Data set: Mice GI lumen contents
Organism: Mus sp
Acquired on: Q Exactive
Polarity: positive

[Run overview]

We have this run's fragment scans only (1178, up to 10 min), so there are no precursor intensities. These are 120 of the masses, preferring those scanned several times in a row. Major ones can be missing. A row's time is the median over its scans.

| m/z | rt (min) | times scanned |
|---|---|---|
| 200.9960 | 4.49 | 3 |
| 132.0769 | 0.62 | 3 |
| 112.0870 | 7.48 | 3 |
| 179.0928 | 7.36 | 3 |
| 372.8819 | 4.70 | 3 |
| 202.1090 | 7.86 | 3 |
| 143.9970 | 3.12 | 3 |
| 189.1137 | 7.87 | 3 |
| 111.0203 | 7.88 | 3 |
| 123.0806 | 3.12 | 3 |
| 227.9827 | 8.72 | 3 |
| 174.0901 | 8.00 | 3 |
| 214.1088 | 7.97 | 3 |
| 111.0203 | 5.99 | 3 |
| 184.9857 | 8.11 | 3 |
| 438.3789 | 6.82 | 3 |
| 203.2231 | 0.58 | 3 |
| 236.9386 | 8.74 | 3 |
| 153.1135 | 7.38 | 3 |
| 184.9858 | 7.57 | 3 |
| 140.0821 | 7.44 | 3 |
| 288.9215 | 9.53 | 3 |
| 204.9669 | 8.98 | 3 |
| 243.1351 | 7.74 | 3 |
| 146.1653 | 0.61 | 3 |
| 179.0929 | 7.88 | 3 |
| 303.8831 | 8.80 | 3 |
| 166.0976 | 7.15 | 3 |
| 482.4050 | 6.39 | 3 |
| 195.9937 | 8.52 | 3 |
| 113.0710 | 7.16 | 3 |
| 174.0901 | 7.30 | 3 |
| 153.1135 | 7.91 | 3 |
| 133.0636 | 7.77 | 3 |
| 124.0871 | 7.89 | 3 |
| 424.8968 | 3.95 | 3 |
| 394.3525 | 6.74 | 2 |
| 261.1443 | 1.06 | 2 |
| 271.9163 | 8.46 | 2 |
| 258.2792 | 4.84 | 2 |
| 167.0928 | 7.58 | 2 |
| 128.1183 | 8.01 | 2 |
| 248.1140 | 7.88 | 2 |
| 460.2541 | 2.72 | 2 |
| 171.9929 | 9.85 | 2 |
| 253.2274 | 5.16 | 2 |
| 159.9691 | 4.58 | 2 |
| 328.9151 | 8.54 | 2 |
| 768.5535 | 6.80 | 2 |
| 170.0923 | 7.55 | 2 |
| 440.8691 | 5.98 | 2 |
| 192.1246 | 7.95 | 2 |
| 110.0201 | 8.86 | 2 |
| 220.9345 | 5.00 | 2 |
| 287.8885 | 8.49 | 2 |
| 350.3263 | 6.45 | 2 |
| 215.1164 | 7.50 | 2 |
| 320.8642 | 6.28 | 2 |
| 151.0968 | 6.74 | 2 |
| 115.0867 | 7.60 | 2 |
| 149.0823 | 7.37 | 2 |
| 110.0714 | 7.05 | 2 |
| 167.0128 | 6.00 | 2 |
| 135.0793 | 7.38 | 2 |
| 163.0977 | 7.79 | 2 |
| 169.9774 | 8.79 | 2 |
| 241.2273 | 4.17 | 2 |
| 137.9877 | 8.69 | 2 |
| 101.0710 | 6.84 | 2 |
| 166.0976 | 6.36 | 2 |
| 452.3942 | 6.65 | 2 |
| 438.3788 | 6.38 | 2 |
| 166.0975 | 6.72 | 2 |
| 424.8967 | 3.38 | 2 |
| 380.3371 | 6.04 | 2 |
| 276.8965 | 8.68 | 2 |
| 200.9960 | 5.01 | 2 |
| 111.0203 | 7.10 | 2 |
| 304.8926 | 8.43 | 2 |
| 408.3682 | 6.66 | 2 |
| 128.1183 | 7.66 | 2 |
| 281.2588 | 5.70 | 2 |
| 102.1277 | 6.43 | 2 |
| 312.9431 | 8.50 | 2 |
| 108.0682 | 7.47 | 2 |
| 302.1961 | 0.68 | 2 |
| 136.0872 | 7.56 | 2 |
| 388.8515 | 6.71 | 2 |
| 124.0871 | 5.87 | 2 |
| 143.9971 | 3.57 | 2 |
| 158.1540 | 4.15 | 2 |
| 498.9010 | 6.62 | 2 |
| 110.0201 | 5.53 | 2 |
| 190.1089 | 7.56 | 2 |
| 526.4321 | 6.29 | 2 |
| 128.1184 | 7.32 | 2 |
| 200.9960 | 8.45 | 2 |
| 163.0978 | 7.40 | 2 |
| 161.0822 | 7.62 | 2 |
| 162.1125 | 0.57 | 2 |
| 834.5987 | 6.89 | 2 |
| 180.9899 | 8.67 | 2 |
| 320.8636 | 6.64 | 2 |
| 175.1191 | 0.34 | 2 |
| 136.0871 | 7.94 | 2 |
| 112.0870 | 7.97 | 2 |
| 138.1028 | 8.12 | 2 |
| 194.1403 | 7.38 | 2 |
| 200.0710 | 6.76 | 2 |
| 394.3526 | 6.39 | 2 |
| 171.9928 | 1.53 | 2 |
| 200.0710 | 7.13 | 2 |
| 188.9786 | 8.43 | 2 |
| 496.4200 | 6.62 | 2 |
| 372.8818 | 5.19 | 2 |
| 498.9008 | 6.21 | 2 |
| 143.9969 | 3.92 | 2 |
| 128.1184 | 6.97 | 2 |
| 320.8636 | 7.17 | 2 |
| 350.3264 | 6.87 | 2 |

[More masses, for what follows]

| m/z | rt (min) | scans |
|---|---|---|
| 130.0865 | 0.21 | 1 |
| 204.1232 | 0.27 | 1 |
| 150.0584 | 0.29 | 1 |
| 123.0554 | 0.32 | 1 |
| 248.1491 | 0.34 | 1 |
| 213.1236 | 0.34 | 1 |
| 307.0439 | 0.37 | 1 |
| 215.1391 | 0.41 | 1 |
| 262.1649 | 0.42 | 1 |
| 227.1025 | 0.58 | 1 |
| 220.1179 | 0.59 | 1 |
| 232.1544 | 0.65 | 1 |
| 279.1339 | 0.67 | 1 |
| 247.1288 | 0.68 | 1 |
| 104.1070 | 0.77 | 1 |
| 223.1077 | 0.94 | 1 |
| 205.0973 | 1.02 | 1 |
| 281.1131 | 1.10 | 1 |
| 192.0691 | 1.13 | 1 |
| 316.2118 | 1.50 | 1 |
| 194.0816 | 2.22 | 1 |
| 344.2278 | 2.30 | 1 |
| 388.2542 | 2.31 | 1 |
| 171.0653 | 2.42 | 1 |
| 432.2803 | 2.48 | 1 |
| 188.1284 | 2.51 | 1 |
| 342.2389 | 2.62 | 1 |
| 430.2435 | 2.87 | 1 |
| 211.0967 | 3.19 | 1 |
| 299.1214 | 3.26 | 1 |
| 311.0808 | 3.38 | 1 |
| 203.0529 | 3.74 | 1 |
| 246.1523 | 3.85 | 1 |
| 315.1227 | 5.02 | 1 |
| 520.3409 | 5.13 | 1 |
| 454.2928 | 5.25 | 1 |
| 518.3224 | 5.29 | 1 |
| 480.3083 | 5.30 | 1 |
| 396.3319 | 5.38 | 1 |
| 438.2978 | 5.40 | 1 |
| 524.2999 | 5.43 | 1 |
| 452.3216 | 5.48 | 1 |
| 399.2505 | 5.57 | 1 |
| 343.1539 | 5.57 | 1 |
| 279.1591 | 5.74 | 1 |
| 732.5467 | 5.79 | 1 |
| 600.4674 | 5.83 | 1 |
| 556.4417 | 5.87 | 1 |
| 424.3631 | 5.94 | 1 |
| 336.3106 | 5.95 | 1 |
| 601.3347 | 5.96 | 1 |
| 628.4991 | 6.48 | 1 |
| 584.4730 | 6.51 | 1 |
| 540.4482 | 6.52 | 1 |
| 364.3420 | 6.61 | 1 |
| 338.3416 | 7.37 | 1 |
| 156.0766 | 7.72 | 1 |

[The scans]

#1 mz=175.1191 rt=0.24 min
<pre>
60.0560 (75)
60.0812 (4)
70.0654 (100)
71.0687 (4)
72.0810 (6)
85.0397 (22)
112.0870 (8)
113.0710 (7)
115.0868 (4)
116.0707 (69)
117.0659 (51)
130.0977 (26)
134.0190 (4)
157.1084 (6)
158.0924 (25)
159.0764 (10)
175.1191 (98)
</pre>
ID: Arginine, C6H14N4O2, [M+H]+, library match (level 2). SMILES N=C(N)NCCCC(N)C(=O)O. Compound class: Organic acids and derivatives > Carboxylic acids and derivatives.
Assigned peaks: 70.0654 C4H8N+; 72.0810 C4H10N+; 112.0870 C5H10N3+; 113.0710 C5H9N2O+; 115.0868 C5H11N2O+; 116.0707 C5H10NO2+ (*CCCC(N)C(=O)O); 130.0977 C5H12N3O+; 157.1084 C6H13N4O+; 158.0924 C6H12N3O2+; 175.1191 C6H15N4O2+ (precursor)

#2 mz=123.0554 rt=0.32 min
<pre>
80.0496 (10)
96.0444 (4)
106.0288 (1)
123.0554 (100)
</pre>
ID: Likely Nicotinamide, NC(=O)c1cccnc1 (C6H6N2O, [M+H]+). (p = 0.88).
Possible structures for C6H6N2O [M+H]+ (probability): Nicotinamide, NC(=O)c1cccnc1 (0.88); none of these (0.12)
Assigned peaks: 80.0496 C5H6N+; 96.0444 C5H6NO+; 106.0288 C6H4NO+; 123.0554 C6H7N2O+ (precursor)

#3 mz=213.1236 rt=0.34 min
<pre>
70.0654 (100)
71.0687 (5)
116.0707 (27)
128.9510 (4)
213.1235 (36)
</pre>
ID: [M+H]+ of C10H16N2O3; a weak lead is Pro-Pro, O=C(O)C1CCCN1C(=O)C1CCCN1 or something close to it. (p = 0.58).
Assigned peaks: 70.0654 C4H8N+; 116.0707 C5H10NO2+; 213.1235 C10H17N2O3+ (precursor)

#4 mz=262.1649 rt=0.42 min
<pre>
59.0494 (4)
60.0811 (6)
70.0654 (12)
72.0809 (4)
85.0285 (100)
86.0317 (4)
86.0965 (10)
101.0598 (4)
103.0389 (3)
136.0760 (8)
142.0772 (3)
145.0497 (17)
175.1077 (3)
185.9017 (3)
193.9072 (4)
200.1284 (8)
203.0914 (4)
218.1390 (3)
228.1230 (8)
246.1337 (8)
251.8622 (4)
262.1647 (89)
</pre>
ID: Lipid: CAR 5:0;O (C12H23NO5, [M+H]+).
Assigned peaks: 59.0494 C3H7O+; 60.0811 C3H10N+; 70.0654 C4H8N+; 72.0809 C4H10N+; 85.0285 C4H5O2+; 86.0965 C5H12N+; 136.0760 C8H10NO+; 145.0497 C6H9O4+; 200.1284 C10H18NO3+; 203.0914 C9H15O5+; 228.1230 C11H18NO4+; 246.1337 C11H20NO5+; 262.1647 C12H24NO5+ (precursor)

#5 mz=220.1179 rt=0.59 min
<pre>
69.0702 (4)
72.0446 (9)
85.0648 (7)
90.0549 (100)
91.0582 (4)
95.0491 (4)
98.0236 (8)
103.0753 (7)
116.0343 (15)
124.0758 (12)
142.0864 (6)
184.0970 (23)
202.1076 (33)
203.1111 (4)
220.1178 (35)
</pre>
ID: [M+H]+, C9H17NO5, N(CCC(=O)O)C(=O)C(O)C(C)(C)CO, pantothenic acid [level 2].
Assigned peaks: 69.0702 C5H9+; 72.0446 C3H6NO+; 85.0648 C5H9O+; 90.0549 C3H8NO2+; 95.0491 C6H7O+; 98.0236 C4H4NO2+; 103.0753 C5H11O2+ (*C(O)C(C)(C)CO); 116.0343 C4H6NO3+ (*C(=O)NCCC(=O)O); 124.0758 C7H10NO+; 142.0864 C7H12NO2+; 184.0970 C9H14NO3+; 202.1076 C9H16NO4+; 220.1178 C9H18NO5+ (precursor)

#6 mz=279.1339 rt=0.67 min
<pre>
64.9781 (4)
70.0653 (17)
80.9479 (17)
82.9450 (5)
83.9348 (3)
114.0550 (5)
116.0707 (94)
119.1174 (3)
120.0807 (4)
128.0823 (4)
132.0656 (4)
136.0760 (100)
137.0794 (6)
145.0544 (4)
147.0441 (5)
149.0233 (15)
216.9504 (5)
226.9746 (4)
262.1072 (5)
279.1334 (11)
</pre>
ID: Level 2: tyrosyl-proline | C14H18N2O4 | [M+H]+ | C1(C(=O)O)CCCN1C(=O)C(N)Cc1ccc(O)cc1.
Assigned peaks: 70.0653 C4H8N+ pyrrolinium (proline/pyrrolidine immonium); 114.0550 C5H8NO2+ (*N1CCCC1C(=O)O); 116.0707 C5H10NO2+ (*N1CCCC1C(=O)O); 136.0760 C8H10NO+ tyrosine immonium; 147.0441 C9H7O2+; 149.0233 C8H5O3+; 262.1072 C14H16NO4+; 279.1334 C14H19N2O4+ (precursor)

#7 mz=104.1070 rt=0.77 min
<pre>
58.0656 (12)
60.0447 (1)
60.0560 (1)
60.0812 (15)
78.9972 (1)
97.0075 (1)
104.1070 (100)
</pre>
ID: Best structure, with high confidence: Choline, C[N+](C)(C)CCO (C5H14NO, [M]+). (p = 0.97). Likely class: Organonitrogen compounds.
Possible structures for C5H14NO [M]+ (probability): Choline, C[N+](C)(C)CCO (0.97); none of these (0.03)
Assigned peaks: 58.0656 C3H8N+ dimethyliminium; 60.0447 C2H6NO+; 60.0812 C3H10N+ protonated trimethylamine; 104.1070 C5H14NO+ (precursor)

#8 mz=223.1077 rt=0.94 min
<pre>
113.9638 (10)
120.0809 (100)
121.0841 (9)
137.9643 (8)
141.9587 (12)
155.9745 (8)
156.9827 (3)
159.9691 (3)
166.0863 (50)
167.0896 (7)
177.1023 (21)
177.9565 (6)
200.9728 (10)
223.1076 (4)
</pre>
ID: Likely Glycyl-phenylalanine, NCC(=O)NC(Cc1ccccc1)C(=O)O or a close isomer (C11H14N2O3, [M+H]+). (p = 0.89). Likely class: Carboxylic acids and derivatives.
Assigned peaks: 120.0809 C8H10N+; 166.0863 C9H12NO2+; 177.1023 C10H13N2O+; 223.1076 C11H15N2O3+ (precursor)

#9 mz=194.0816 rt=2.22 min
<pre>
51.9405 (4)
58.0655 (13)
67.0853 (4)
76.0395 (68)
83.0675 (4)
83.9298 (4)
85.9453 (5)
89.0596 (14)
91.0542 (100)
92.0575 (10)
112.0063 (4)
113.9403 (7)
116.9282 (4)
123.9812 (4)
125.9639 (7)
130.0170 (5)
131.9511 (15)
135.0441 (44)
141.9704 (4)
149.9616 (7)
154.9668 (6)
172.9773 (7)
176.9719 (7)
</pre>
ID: [M+H]+ of C10H11NO3; best candidate, uncertain: Phenylacetylglycine, O=C(O)CNC(=O)Cc1ccccc1. A better scan would help confirm this. (p = 0.67).
Possible structures for C10H11NO3 [M+H]+ (probability): Phenylacetylglycine, O=C(O)CNC(=O)Cc1ccccc1 (0.67); none of these (0.33)
Assigned peaks: 58.0655 C3H8N+; 76.0395 C2H6NO2+; 89.0596 C4H9O2+; 91.0542 C7H7+; 135.0441 C8H7O2+

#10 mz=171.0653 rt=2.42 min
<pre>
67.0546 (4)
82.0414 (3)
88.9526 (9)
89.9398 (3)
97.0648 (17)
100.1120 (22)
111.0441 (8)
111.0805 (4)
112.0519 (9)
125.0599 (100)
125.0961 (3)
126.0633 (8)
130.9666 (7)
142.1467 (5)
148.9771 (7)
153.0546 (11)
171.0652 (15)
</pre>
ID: [M+H]+ of C8H10O4; a weak lead is Penicillic acid, C=C(C)C(=O)C(=CC(=O)O)OC or something close to it. (p = 0.53).
Possible structures for C8H10O4 [M+H]+ (probability): Penicillic acid, C=C(C)C(=O)C(=CC(=O)O)OC (0.36); 5-hydroxy-4-methoxy-5-prop-1-en-2-ylfuran-2-one, C=C(C)C1(O)OC(=O)C=C1OC (0.10); 2-methoxy-4-methyl-3-oxocyclopentene-1-carboxylic acid, COC1=C(C(=O)O)CC(C)C1=O (0.05); Aspersclerotiorone G, C=C(OC)C1(O)OC(=O)C=C1C (0.04); none of these (0.45)
Assigned peaks: 67.0546 C5H7+; 97.0648 C6H9O+; 111.0441 C6H7O2+; 125.0599 C7H9O2+; 153.0546 C8H9O3+; 171.0652 C8H11O4+ (precursor)

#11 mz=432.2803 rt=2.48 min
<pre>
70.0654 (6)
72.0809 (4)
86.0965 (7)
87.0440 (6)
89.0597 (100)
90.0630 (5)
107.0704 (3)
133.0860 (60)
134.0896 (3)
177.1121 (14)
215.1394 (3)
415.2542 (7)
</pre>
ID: Likely Nonaethylene glycol, OCCOCCOCCOCCOCCOCCOCCOCCOCCO (C18H38O10, [M+NH4]+). (p = 0.85).
Possible structures for C18H38O10 [M+NH4]+ (probability): Nonaethylene glycol, OCCOCCOCCOCCOCCOCCOCCOCCOCCO (0.85); none of these (0.15)
Assigned peaks: 87.0440 C4H7O2+; 89.0597 C4H9O2+ (*CCOCCO); 133.0860 C6H13O3+ (*CCOCCOCCO); 177.1121 C8H17O4+ (*CCOCCOCCOCCO); 415.2542 C18H39O10+

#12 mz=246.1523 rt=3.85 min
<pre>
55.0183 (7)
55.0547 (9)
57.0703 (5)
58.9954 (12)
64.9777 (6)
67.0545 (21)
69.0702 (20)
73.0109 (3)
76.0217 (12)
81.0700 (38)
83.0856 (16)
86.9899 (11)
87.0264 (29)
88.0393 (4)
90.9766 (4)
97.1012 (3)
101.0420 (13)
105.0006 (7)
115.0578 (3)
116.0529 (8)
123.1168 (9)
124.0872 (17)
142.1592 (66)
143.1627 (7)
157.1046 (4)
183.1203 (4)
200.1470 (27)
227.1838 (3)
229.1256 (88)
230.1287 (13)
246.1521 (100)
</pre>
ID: [M+H]+ of C12H23NO2S; best candidate, uncertain: 2-octyl-1,3-thiazolidine-4-carboxylic acid, CCCCCCCCC1NC(C(=O)O)CS1. (p = 0.70). Likely class: Carboxylic acids and derivatives.
Possible structures for C12H23NO2S [M+H]+ (probability): 2-octyl-1,3-thiazolidine-4-carboxylic acid, CCCCCCCCC1NC(C(=O)O)CS1 (0.70); none of these (0.30)
Assigned peaks: 55.0183 C3H3O+; 55.0547 C4H7+; 57.0703 C4H9+; 58.9954 C2H3S+; 67.0545 C5H7+; 69.0702 C5H9+; 76.0217 C2H6NS+; 81.0700 C6H9+; 83.0856 C6H11+; 86.9899 C3H3OS+; 87.0264 C4H7S+; 88.0393 C3H6NO2+; 101.0420 C5H9S+; 105.0006 C3H5O2S+; 116.0529 C5H10NS+; 123.1168 C9H15+; 142.1592 C9H20N+; 157.1046 C9H17S+; 183.1203 C11H19S+; 200.1470 C11H22NS+; 229.1256 C12H21O2S+; 246.1521 C12H24NO2S+ (precursor)

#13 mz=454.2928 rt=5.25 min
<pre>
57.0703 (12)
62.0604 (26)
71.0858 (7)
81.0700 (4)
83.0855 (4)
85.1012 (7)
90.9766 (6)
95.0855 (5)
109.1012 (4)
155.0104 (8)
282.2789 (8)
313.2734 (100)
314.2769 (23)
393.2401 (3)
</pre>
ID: Level 3: LPE 16:0 | C21H44NO7P | [M+H]+.
Assigned peaks: 57.0703 C4H9+; 62.0604 C2H8NO+; 71.0858 C5H11+; 83.0855 C6H11+; 85.1012 C6H13+; 95.0855 C7H11+; 109.1012 C8H13+; 155.0104 C3H8O5P+; 282.2789 C18H36NO+; 313.2734 C19H37O3+

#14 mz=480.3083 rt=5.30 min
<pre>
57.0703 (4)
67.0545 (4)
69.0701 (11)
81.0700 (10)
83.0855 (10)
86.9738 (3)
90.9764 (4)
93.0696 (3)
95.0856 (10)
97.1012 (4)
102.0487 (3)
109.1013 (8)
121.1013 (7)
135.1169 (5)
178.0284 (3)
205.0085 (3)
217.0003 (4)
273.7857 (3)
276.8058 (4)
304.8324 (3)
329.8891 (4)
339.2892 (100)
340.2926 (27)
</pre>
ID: Level 3: LPE 18:1 | C23H46NO7P | [M+H]+.
Assigned peaks: 67.0545 C5H7+; 69.0701 C5H9+; 81.0700 C6H9+; 83.0855 C6H11+; 95.0856 C7H11+; 97.1012 C7H13+; 109.1013 C8H13+; 121.1013 C9H13+; 135.1169 C10H15+; 339.2892 C21H39O3+

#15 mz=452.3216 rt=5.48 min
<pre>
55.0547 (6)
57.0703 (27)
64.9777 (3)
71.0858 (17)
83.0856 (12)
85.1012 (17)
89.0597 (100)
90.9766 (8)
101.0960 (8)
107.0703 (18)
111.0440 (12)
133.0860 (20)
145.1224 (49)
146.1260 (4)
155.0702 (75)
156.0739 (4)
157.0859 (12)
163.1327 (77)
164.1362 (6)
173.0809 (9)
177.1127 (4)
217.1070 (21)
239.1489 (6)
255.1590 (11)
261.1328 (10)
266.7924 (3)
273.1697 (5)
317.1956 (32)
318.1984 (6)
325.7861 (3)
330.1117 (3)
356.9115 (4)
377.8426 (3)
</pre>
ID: Likely Bis[2-(2-butoxyethoxy)ethyl] hexandioate, CCCCOCCOCCOC(=O)CCCCC(=O)OCCOCCOCCCC (C22H42O8, [M+NH4]+). (p = 0.71).
Possible structures for C22H42O8 [M+NH4]+ (probability): Bis[2-(2-butoxyethoxy)ethyl] hexandioate, CCCCOCCOCCOC(=O)CCCCC(=O)OCCOCCOCCCC (0.71); none of these (0.29)
Assigned peaks: 55.0547 C4H7+; 57.0703 C4H9+ (*CCCC); 71.0858 C5H11+; 83.0856 C6H11+; 85.1012 C6H13+; 89.0597 C4H9O2+; 101.0960 C6H13O+ (*CCOCCCC); 107.0703 C4H11O3+; 111.0440 C6H7O2+; 133.0860 C6H13O3+; 145.1224 C8H17O2+ (*CCOCCOCCCC); 155.0702 C8H11O3+; 157.0859 C8H13O3+; 163.1327 C8H19O3+ (*OCCOCCOCCCC); 173.0809 C8H13O4+; 177.1127 C8H17O4+; 217.1070 C10H17O5+; 239.1489 C10H23O6+

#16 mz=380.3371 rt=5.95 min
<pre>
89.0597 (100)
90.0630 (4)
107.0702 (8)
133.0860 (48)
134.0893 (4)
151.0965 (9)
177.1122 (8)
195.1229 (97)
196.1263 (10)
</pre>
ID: [M+NH4]+ of C20H42O5; a weak lead is 3,6,9,12-Tetraoxatetracosan-1-ol, CCCCCCCCCCCCOCCOCCOCCOCCO or something close to it. (p = 0.69). Likely class: Organooxygen compounds.
Assigned peaks: 107.0702 C4H11O3+; 151.0965 C6H15O4+; 195.1229 C8H19O5+

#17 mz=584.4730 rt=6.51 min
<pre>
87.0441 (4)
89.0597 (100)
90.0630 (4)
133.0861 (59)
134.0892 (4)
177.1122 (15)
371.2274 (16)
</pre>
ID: [M+NH4]+ of C30H62O9; a weak lead is CCCCCCCCCCCCCCOCCOCCOCCOCCOCCOCCOCCOCCO or something close to it. (p = 0.60). Likely class: Organooxygen compounds.
Assigned peaks: 89.0597 C4H9O2+; 133.0861 C6H13O3+; 177.1122 C8H17O4+; 371.2274 C16H35O9+

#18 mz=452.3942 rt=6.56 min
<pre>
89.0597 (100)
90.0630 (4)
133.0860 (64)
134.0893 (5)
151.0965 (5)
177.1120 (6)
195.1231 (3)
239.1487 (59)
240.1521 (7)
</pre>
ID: Likely CCCCCCCCCCCCCCOCCOCCOCCOCCOCCO or a close isomer (C24H50O6, [M+NH4]+). (p = 0.75). Likely class: Organooxygen compounds.
Assigned peaks: 151.0965 C6H15O4+; 239.1487 C10H23O6+

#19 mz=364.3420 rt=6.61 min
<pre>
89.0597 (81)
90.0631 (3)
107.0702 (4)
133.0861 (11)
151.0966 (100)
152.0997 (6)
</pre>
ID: [M+NH4]+ of C20H42O4; a weak lead is 2-[2-(2-tetradecoxyethoxy)ethoxy]ethanol, CCCCCCCCCCCCCCOCCOCCOCCO or something close to it. (p = 0.59). Likely class: Organooxygen compounds.
Assigned peaks: 151.0966 C6H15O4+

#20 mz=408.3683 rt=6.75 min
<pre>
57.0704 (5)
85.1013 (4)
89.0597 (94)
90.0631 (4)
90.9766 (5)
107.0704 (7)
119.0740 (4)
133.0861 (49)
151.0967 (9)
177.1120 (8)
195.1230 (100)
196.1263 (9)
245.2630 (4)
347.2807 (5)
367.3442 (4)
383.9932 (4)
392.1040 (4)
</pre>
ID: [M+NH4]+ of C22H46O5; a weak lead is 2-[2-[2-(2-tetradecoxyethoxy)ethoxy]ethoxy]ethanol, CCCCCCCCCCCCCCOCCOCCOCCOCCO or something close to it. (p = 0.63). Likely class: Organooxygen compounds.
Assigned peaks: 57.0704 C4H9+; 85.1013 C6H13+; 107.0704 C4H11O3+; 151.0967 C6H15O4+; 195.1230 C8H19O5+

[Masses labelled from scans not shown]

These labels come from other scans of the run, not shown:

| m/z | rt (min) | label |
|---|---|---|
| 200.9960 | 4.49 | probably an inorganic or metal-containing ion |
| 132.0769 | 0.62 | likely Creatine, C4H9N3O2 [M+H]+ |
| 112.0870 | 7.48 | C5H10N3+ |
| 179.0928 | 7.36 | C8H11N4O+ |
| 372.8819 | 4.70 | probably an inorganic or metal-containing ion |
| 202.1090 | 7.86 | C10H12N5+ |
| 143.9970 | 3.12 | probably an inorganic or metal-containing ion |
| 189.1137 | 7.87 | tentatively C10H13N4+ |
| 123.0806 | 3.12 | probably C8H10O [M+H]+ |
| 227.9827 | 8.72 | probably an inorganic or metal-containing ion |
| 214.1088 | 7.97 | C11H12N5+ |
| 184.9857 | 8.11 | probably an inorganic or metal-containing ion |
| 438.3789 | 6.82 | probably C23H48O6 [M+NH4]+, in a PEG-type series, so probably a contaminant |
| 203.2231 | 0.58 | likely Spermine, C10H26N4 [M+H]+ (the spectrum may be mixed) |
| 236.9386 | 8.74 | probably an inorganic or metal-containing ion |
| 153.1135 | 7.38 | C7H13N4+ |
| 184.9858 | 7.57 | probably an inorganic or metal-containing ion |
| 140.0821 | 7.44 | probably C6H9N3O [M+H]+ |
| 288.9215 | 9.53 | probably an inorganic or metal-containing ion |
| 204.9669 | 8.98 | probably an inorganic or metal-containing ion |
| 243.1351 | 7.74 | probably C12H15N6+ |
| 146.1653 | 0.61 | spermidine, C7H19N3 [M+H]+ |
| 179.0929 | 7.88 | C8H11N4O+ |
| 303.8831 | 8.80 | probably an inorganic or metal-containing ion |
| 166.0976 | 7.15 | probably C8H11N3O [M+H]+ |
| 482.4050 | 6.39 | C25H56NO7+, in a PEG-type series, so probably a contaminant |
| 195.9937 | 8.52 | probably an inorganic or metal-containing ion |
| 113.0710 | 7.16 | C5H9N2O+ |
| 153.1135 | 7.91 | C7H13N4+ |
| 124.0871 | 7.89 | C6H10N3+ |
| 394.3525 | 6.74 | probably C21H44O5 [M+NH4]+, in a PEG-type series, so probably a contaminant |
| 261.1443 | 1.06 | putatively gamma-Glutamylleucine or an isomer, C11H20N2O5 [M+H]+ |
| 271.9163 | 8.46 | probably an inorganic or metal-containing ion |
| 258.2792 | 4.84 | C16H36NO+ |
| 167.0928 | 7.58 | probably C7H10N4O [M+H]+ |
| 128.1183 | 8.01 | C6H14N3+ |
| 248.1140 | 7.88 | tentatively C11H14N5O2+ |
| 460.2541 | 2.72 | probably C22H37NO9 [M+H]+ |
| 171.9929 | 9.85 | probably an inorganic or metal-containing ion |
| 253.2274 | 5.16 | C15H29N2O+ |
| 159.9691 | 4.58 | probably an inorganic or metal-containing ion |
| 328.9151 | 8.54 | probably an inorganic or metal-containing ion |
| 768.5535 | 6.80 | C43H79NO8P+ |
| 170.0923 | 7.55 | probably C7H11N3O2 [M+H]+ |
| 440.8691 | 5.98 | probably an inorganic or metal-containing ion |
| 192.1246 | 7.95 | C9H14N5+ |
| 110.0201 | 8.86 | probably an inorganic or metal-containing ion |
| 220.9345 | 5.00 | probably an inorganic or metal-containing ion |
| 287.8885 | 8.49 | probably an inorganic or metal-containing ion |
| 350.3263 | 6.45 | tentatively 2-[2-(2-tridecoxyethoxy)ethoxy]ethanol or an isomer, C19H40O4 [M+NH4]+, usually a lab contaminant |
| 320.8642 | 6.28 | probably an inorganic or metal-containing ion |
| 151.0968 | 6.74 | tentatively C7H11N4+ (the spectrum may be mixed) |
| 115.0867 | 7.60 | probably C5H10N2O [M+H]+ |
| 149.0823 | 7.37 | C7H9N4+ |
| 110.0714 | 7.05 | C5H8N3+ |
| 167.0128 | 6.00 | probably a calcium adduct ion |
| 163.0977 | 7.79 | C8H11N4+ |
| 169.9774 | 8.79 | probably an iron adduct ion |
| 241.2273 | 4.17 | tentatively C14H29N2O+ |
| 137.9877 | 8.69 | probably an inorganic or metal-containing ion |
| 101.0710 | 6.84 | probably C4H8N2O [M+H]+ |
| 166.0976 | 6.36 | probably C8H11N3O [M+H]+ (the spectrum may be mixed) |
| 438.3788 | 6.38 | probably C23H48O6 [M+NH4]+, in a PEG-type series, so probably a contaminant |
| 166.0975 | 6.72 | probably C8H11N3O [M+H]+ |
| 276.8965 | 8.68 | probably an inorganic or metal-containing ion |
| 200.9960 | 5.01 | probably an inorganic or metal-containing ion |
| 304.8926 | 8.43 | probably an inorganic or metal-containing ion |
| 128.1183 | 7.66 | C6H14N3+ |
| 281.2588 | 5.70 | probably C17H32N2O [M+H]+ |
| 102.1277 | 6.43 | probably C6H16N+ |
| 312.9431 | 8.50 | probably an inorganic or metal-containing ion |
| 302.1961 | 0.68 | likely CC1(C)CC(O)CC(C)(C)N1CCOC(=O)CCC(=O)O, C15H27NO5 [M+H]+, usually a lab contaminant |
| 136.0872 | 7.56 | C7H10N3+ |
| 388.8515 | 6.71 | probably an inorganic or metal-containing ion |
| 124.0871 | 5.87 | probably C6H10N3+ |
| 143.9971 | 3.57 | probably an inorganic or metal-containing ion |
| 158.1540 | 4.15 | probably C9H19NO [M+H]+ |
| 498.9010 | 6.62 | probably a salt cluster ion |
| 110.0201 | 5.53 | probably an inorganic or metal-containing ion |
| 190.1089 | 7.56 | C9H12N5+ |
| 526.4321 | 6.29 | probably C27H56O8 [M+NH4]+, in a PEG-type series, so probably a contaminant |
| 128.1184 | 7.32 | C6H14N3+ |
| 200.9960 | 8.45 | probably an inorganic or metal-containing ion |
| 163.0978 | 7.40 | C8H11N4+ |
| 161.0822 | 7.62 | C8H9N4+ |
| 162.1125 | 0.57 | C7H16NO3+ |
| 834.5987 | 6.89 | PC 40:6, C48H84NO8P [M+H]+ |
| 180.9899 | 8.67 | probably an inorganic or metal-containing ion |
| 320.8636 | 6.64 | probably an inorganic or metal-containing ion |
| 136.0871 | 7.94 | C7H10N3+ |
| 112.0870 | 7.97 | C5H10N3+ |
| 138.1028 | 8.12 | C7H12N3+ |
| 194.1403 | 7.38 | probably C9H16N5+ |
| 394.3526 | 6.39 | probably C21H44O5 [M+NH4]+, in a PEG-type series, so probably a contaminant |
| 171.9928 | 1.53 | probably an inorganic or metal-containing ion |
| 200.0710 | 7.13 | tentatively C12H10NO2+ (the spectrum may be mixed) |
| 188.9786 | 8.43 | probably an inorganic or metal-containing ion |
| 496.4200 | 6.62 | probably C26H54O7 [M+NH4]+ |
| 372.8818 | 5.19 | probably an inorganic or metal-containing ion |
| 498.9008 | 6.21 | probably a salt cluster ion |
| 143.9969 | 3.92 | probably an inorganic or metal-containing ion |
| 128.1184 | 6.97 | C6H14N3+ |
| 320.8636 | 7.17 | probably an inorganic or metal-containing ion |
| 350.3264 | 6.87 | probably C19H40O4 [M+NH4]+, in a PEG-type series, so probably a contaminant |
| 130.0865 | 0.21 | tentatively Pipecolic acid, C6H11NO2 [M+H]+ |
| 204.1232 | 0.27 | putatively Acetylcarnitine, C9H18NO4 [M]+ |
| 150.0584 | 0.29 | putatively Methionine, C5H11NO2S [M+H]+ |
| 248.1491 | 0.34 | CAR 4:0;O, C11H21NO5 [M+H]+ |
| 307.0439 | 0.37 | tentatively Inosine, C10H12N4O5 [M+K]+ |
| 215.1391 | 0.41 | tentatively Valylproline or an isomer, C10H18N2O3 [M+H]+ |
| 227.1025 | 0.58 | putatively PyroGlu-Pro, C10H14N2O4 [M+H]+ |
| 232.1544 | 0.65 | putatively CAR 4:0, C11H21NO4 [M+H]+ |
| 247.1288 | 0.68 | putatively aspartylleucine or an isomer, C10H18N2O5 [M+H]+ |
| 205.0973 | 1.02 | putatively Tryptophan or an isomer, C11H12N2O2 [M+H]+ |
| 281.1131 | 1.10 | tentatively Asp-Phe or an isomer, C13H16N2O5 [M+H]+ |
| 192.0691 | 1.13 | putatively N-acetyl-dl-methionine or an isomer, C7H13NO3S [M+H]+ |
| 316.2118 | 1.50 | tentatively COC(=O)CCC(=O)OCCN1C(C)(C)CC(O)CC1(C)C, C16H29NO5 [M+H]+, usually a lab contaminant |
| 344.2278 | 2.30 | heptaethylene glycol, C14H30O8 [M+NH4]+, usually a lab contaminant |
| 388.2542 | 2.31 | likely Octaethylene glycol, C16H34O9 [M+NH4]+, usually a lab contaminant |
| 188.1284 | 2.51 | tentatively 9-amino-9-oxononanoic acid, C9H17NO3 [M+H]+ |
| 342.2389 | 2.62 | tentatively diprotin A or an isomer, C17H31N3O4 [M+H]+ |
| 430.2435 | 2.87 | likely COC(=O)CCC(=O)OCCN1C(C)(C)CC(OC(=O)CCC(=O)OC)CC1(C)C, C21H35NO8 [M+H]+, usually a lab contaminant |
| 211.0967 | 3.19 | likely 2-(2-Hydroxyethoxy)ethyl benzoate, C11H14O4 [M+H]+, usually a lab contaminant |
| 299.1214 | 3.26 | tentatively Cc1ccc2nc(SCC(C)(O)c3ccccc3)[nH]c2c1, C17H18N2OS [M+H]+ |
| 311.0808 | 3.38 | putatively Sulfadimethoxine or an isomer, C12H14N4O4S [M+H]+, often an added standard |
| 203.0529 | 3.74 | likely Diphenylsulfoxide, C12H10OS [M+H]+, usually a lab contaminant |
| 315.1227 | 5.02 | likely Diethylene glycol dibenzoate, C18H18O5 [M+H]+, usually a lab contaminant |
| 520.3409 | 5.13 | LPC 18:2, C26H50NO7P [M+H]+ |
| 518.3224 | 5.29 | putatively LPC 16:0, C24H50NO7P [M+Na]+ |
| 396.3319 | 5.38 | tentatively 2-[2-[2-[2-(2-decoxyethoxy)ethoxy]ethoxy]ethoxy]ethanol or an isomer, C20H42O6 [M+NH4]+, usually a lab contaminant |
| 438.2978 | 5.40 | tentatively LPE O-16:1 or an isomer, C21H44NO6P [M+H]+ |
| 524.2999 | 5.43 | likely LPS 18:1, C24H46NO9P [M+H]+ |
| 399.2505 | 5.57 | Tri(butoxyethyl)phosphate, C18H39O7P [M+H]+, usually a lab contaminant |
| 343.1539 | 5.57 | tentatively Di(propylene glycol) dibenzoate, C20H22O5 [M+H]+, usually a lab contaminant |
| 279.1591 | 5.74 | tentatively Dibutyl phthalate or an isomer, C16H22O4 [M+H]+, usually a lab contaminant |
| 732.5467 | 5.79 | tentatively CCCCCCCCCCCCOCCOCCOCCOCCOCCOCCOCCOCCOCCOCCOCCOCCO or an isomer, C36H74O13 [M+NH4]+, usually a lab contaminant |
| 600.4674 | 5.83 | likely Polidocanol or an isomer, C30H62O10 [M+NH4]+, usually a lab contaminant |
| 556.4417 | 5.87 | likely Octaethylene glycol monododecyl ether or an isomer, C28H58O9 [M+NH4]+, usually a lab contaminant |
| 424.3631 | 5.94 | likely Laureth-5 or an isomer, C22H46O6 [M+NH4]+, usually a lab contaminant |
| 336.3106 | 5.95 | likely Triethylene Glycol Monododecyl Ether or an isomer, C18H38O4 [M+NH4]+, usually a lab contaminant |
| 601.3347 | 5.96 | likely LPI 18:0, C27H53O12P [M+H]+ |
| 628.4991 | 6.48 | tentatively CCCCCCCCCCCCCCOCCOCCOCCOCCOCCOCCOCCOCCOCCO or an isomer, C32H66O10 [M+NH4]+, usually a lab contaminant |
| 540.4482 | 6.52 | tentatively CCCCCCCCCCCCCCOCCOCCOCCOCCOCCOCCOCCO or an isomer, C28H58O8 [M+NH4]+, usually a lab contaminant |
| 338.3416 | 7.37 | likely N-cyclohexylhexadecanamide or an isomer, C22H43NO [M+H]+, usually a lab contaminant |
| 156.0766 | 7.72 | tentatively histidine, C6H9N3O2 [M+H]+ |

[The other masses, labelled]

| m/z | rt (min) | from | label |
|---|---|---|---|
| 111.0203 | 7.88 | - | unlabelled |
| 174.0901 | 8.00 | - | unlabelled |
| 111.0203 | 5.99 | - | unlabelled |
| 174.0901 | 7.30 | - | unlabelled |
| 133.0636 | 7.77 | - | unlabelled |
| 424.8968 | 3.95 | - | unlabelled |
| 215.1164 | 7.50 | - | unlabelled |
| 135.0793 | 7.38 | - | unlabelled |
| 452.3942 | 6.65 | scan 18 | likely CCCCCCCCCCCCCCOCCOCCOCCOCCOCCO or an isomer, C24H50O6 [M+NH4]+, usually a lab contaminant |
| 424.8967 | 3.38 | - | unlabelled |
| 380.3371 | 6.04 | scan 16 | tentatively 3,6,9,12-Tetraoxatetracosan-1-ol or an isomer, C20H42O5 [M+NH4]+, usually a lab contaminant |
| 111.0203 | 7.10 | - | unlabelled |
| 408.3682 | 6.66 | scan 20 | tentatively 2-[2-[2-(2-tetradecoxyethoxy)ethoxy]ethoxy]ethanol or an isomer, C22H46O5 [M+NH4]+, usually a lab contaminant |
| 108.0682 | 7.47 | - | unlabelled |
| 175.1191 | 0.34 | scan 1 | putatively Arginine, C6H14N4O2 [M+H]+ |
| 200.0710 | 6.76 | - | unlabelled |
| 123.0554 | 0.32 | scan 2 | likely Nicotinamide, C6H6N2O [M+H]+ |
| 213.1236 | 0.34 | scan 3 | tentatively Pro-Pro or an isomer, C10H16N2O3 [M+H]+ |
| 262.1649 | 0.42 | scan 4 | CAR 5:0;O, C12H23NO5 [M+H]+ |
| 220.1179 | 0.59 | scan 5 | putatively pantothenic acid, C9H17NO5 [M+H]+ |
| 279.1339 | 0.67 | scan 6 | putatively tyrosyl-proline, C14H18N2O4 [M+H]+ |
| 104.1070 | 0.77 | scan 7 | Choline, C5H14NO [M]+ |
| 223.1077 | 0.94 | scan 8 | likely Glycyl-phenylalanine or an isomer, C11H14N2O3 [M+H]+ |
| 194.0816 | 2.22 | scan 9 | tentatively Phenylacetylglycine, C10H11NO3 [M+H]+ |
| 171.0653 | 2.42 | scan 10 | tentatively Penicillic acid or an isomer, C8H10O4 [M+H]+ |
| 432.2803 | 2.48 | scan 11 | likely Nonaethylene glycol, C18H38O10 [M+NH4]+, usually a lab contaminant |
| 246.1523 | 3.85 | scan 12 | tentatively 2-octyl-1,3-thiazolidine-4-carboxylic acid, C12H23NO2S [M+H]+ |
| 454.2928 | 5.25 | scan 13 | LPE 16:0, C21H44NO7P [M+H]+ |
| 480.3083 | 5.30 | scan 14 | LPE 18:1, C23H46NO7P [M+H]+ |
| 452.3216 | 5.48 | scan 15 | likely Bis[2-(2-butoxyethoxy)ethyl] hexandioate, C22H42O8 [M+NH4]+, usually a lab contaminant |
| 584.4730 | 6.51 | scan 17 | tentatively CCCCCCCCCCCCCCOCCOCCOCCOCCOCCOCCOCCOCCO or an isomer, C30H62O9 [M+NH4]+, usually a lab contaminant |
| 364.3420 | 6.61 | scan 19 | tentatively 2-[2-(2-tetradecoxyethoxy)ethoxy]ethanol or an isomer, C20H42O4 [M+NH4]+, usually a lab contaminant |

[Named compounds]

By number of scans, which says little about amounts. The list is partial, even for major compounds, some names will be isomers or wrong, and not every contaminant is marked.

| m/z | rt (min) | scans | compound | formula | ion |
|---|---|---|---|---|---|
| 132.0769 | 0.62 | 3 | likely Creatine | C4H9N3O2 | [M+H]+ |
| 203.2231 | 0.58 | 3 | likely Spermine (the spectrum may be mixed) | C10H26N4 | [M+H]+ |
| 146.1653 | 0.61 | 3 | spermidine | C7H19N3 | [M+H]+ |
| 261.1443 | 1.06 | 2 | putatively gamma-Glutamylleucine or an isomer | C11H20N2O5 | [M+H]+ |
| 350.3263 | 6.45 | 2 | tentatively 2-[2-(2-tridecoxyethoxy)ethoxy]ethanol or an isomer, usually a lab contaminant | C19H40O4 | [M+NH4]+ |
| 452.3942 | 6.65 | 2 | likely CCCCCCCCCCCCCCOCCOCCOCCOCCOCCO or an isomer, usually a lab contaminant | C24H50O6 | [M+NH4]+ |
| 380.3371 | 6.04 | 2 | tentatively 3,6,9,12-Tetraoxatetracosan-1-ol or an isomer, usually a lab contaminant | C20H42O5 | [M+NH4]+ |
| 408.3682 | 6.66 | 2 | tentatively 2-[2-[2-(2-tetradecoxyethoxy)ethoxy]ethoxy]ethanol or an isomer, usually a lab contaminant | C22H46O5 | [M+NH4]+ |
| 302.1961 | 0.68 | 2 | likely CC1(C)CC(O)CC(C)(C)N1CCOC(=O)CCC(=O)O, usually a lab contaminant | C15H27NO5 | [M+H]+ |
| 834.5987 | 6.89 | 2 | PC 40:6 | C48H84NO8P | [M+H]+ |
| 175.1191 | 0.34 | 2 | putatively Arginine | C6H14N4O2 | [M+H]+ |
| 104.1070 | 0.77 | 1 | Choline | C5H14NO | [M]+ |
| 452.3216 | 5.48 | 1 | likely Bis[2-(2-butoxyethoxy)ethyl] hexandioate, usually a lab contaminant | C22H42O8 | [M+NH4]+ |
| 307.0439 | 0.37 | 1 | tentatively Inosine | C10H12N4O5 | [M+K]+ |
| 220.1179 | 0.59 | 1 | putatively pantothenic acid | C9H17NO5 | [M+H]+ |
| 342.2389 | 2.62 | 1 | tentatively diprotin A or an isomer | C17H31N3O4 | [M+H]+ |
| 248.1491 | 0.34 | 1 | CAR 4:0;O | C11H21NO5 | [M+H]+ |
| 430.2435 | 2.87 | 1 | likely COC(=O)CCC(=O)OCCN1C(C)(C)CC(OC(=O)CCC(=O)OC)CC1(C)C, usually a lab contaminant | C21H35NO8 | [M+H]+ |
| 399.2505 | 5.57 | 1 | Tri(butoxyethyl)phosphate, usually a lab contaminant | C18H39O7P | [M+H]+ |
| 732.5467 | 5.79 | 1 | tentatively CCCCCCCCCCCCOCCOCCOCCOCCOCCOCCOCCOCCOCCOCCOCCOCCO or an isomer, usually a lab contaminant | C36H74O13 | [M+NH4]+ |
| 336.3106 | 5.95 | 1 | likely Triethylene Glycol Monododecyl Ether or an isomer, usually a lab contaminant | C18H38O4 | [M+NH4]+ |
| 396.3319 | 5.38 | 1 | tentatively 2-[2-[2-[2-(2-decoxyethoxy)ethoxy]ethoxy]ethoxy]ethanol or an isomer, usually a lab contaminant | C20H42O6 | [M+NH4]+ |
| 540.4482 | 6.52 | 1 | tentatively CCCCCCCCCCCCCCOCCOCCOCCOCCOCCOCCOCCO or an isomer, usually a lab contaminant | C28H58O8 | [M+NH4]+ |
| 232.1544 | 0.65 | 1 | putatively CAR 4:0 | C11H21NO4 | [M+H]+ |
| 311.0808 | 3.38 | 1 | putatively Sulfadimethoxine or an isomer, often an added standard | C12H14N4O4S | [M+H]+ |
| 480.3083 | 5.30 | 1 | LPE 18:1 | C23H46NO7P | [M+H]+ |
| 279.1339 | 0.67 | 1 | putatively tyrosyl-proline | C14H18N2O4 | [M+H]+ |
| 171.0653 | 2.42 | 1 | tentatively Penicillic acid or an isomer | C8H10O4 | [M+H]+ |
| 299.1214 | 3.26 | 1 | tentatively Cc1ccc2nc(SCC(C)(O)c3ccccc3)[nH]c2c1 | C17H18N2OS | [M+H]+ |
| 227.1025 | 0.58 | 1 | putatively PyroGlu-Pro | C10H14N2O4 | [M+H]+ |
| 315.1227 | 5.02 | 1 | likely Diethylene glycol dibenzoate, usually a lab contaminant | C18H18O5 | [M+H]+ |
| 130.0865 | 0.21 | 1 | tentatively Pipecolic acid | C6H11NO2 | [M+H]+ |
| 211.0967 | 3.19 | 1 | likely 2-(2-Hydroxyethoxy)ethyl benzoate, usually a lab contaminant | C11H14O4 | [M+H]+ |
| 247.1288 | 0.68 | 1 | putatively aspartylleucine or an isomer | C10H18N2O5 | [M+H]+ |
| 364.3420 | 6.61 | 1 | tentatively 2-[2-(2-tetradecoxyethoxy)ethoxy]ethanol or an isomer, usually a lab contaminant | C20H42O4 | [M+NH4]+ |
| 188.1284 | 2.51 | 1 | tentatively 9-amino-9-oxononanoic acid | C9H17NO3 | [M+H]+ |
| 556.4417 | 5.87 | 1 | likely Octaethylene glycol monododecyl ether or an isomer, usually a lab contaminant | C28H58O9 | [M+NH4]+ |
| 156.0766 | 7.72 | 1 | tentatively histidine | C6H9N3O2 | [M+H]+ |
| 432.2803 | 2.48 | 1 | likely Nonaethylene glycol, usually a lab contaminant | C18H38O10 | [M+NH4]+ |
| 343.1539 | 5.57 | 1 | tentatively Di(propylene glycol) dibenzoate, usually a lab contaminant | C20H22O5 | [M+H]+ |
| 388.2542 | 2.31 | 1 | likely Octaethylene glycol, usually a lab contaminant | C16H34O9 | [M+NH4]+ |
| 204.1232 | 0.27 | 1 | putatively Acetylcarnitine | C9H18NO4 | [M]+ |
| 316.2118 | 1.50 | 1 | tentatively COC(=O)CCC(=O)OCCN1C(C)(C)CC(O)CC1(C)C, usually a lab contaminant | C16H29NO5 | [M+H]+ |
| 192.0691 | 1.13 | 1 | putatively N-acetyl-dl-methionine or an isomer | C7H13NO3S | [M+H]+ |
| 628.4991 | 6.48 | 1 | tentatively CCCCCCCCCCCCCCOCCOCCOCCOCCOCCOCCOCCOCCOCCO or an isomer, usually a lab contaminant | C32H66O10 | [M+NH4]+ |
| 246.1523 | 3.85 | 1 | tentatively 2-octyl-1,3-thiazolidine-4-carboxylic acid | C12H23NO2S | [M+H]+ |
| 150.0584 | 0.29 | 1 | putatively Methionine | C5H11NO2S | [M+H]+ |
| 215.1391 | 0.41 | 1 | tentatively Valylproline or an isomer | C10H18N2O3 | [M+H]+ |
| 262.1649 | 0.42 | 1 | CAR 5:0;O | C12H23NO5 | [M+H]+ |
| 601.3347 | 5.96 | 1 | likely LPI 18:0 | C27H53O12P | [M+H]+ |
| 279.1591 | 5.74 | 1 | tentatively Dibutyl phthalate or an isomer, usually a lab contaminant | C16H22O4 | [M+H]+ |
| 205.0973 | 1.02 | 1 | putatively Tryptophan or an isomer | C11H12N2O2 | [M+H]+ |
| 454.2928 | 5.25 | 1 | LPE 16:0 | C21H44NO7P | [M+H]+ |
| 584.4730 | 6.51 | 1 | tentatively CCCCCCCCCCCCCCOCCOCCOCCOCCOCCOCCOCCOCCO or an isomer, usually a lab contaminant | C30H62O9 | [M+NH4]+ |
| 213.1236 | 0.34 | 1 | tentatively Pro-Pro or an isomer | C10H16N2O3 | [M+H]+ |
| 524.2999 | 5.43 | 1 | likely LPS 18:1 | C24H46NO9P | [M+H]+ |
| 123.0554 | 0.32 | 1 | likely Nicotinamide | C6H6N2O | [M+H]+ |
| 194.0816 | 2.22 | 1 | tentatively Phenylacetylglycine | C10H11NO3 | [M+H]+ |
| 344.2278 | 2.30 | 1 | heptaethylene glycol, usually a lab contaminant | C14H30O8 | [M+NH4]+ |
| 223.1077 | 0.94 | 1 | likely Glycyl-phenylalanine or an isomer | C11H14N2O3 | [M+H]+ |
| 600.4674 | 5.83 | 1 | likely Polidocanol or an isomer, usually a lab contaminant | C30H62O10 | [M+NH4]+ |
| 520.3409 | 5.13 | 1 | LPC 18:2 | C26H50NO7P | [M+H]+ |
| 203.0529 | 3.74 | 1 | likely Diphenylsulfoxide, usually a lab contaminant | C12H10OS | [M+H]+ |
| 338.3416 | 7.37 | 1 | likely N-cyclohexylhexadecanamide or an isomer, usually a lab contaminant | C22H43NO | [M+H]+ |
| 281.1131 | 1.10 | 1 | tentatively Asp-Phe or an isomer | C13H16N2O5 | [M+H]+ |
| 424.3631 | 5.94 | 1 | likely Laureth-5 or an isomer, usually a lab contaminant | C22H46O6 | [M+NH4]+ |
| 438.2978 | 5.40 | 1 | tentatively LPE O-16:1 or an isomer | C21H44NO6P | [M+H]+ |
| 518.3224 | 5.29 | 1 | putatively LPC 16:0 | C24H50NO7P | [M+Na]+ |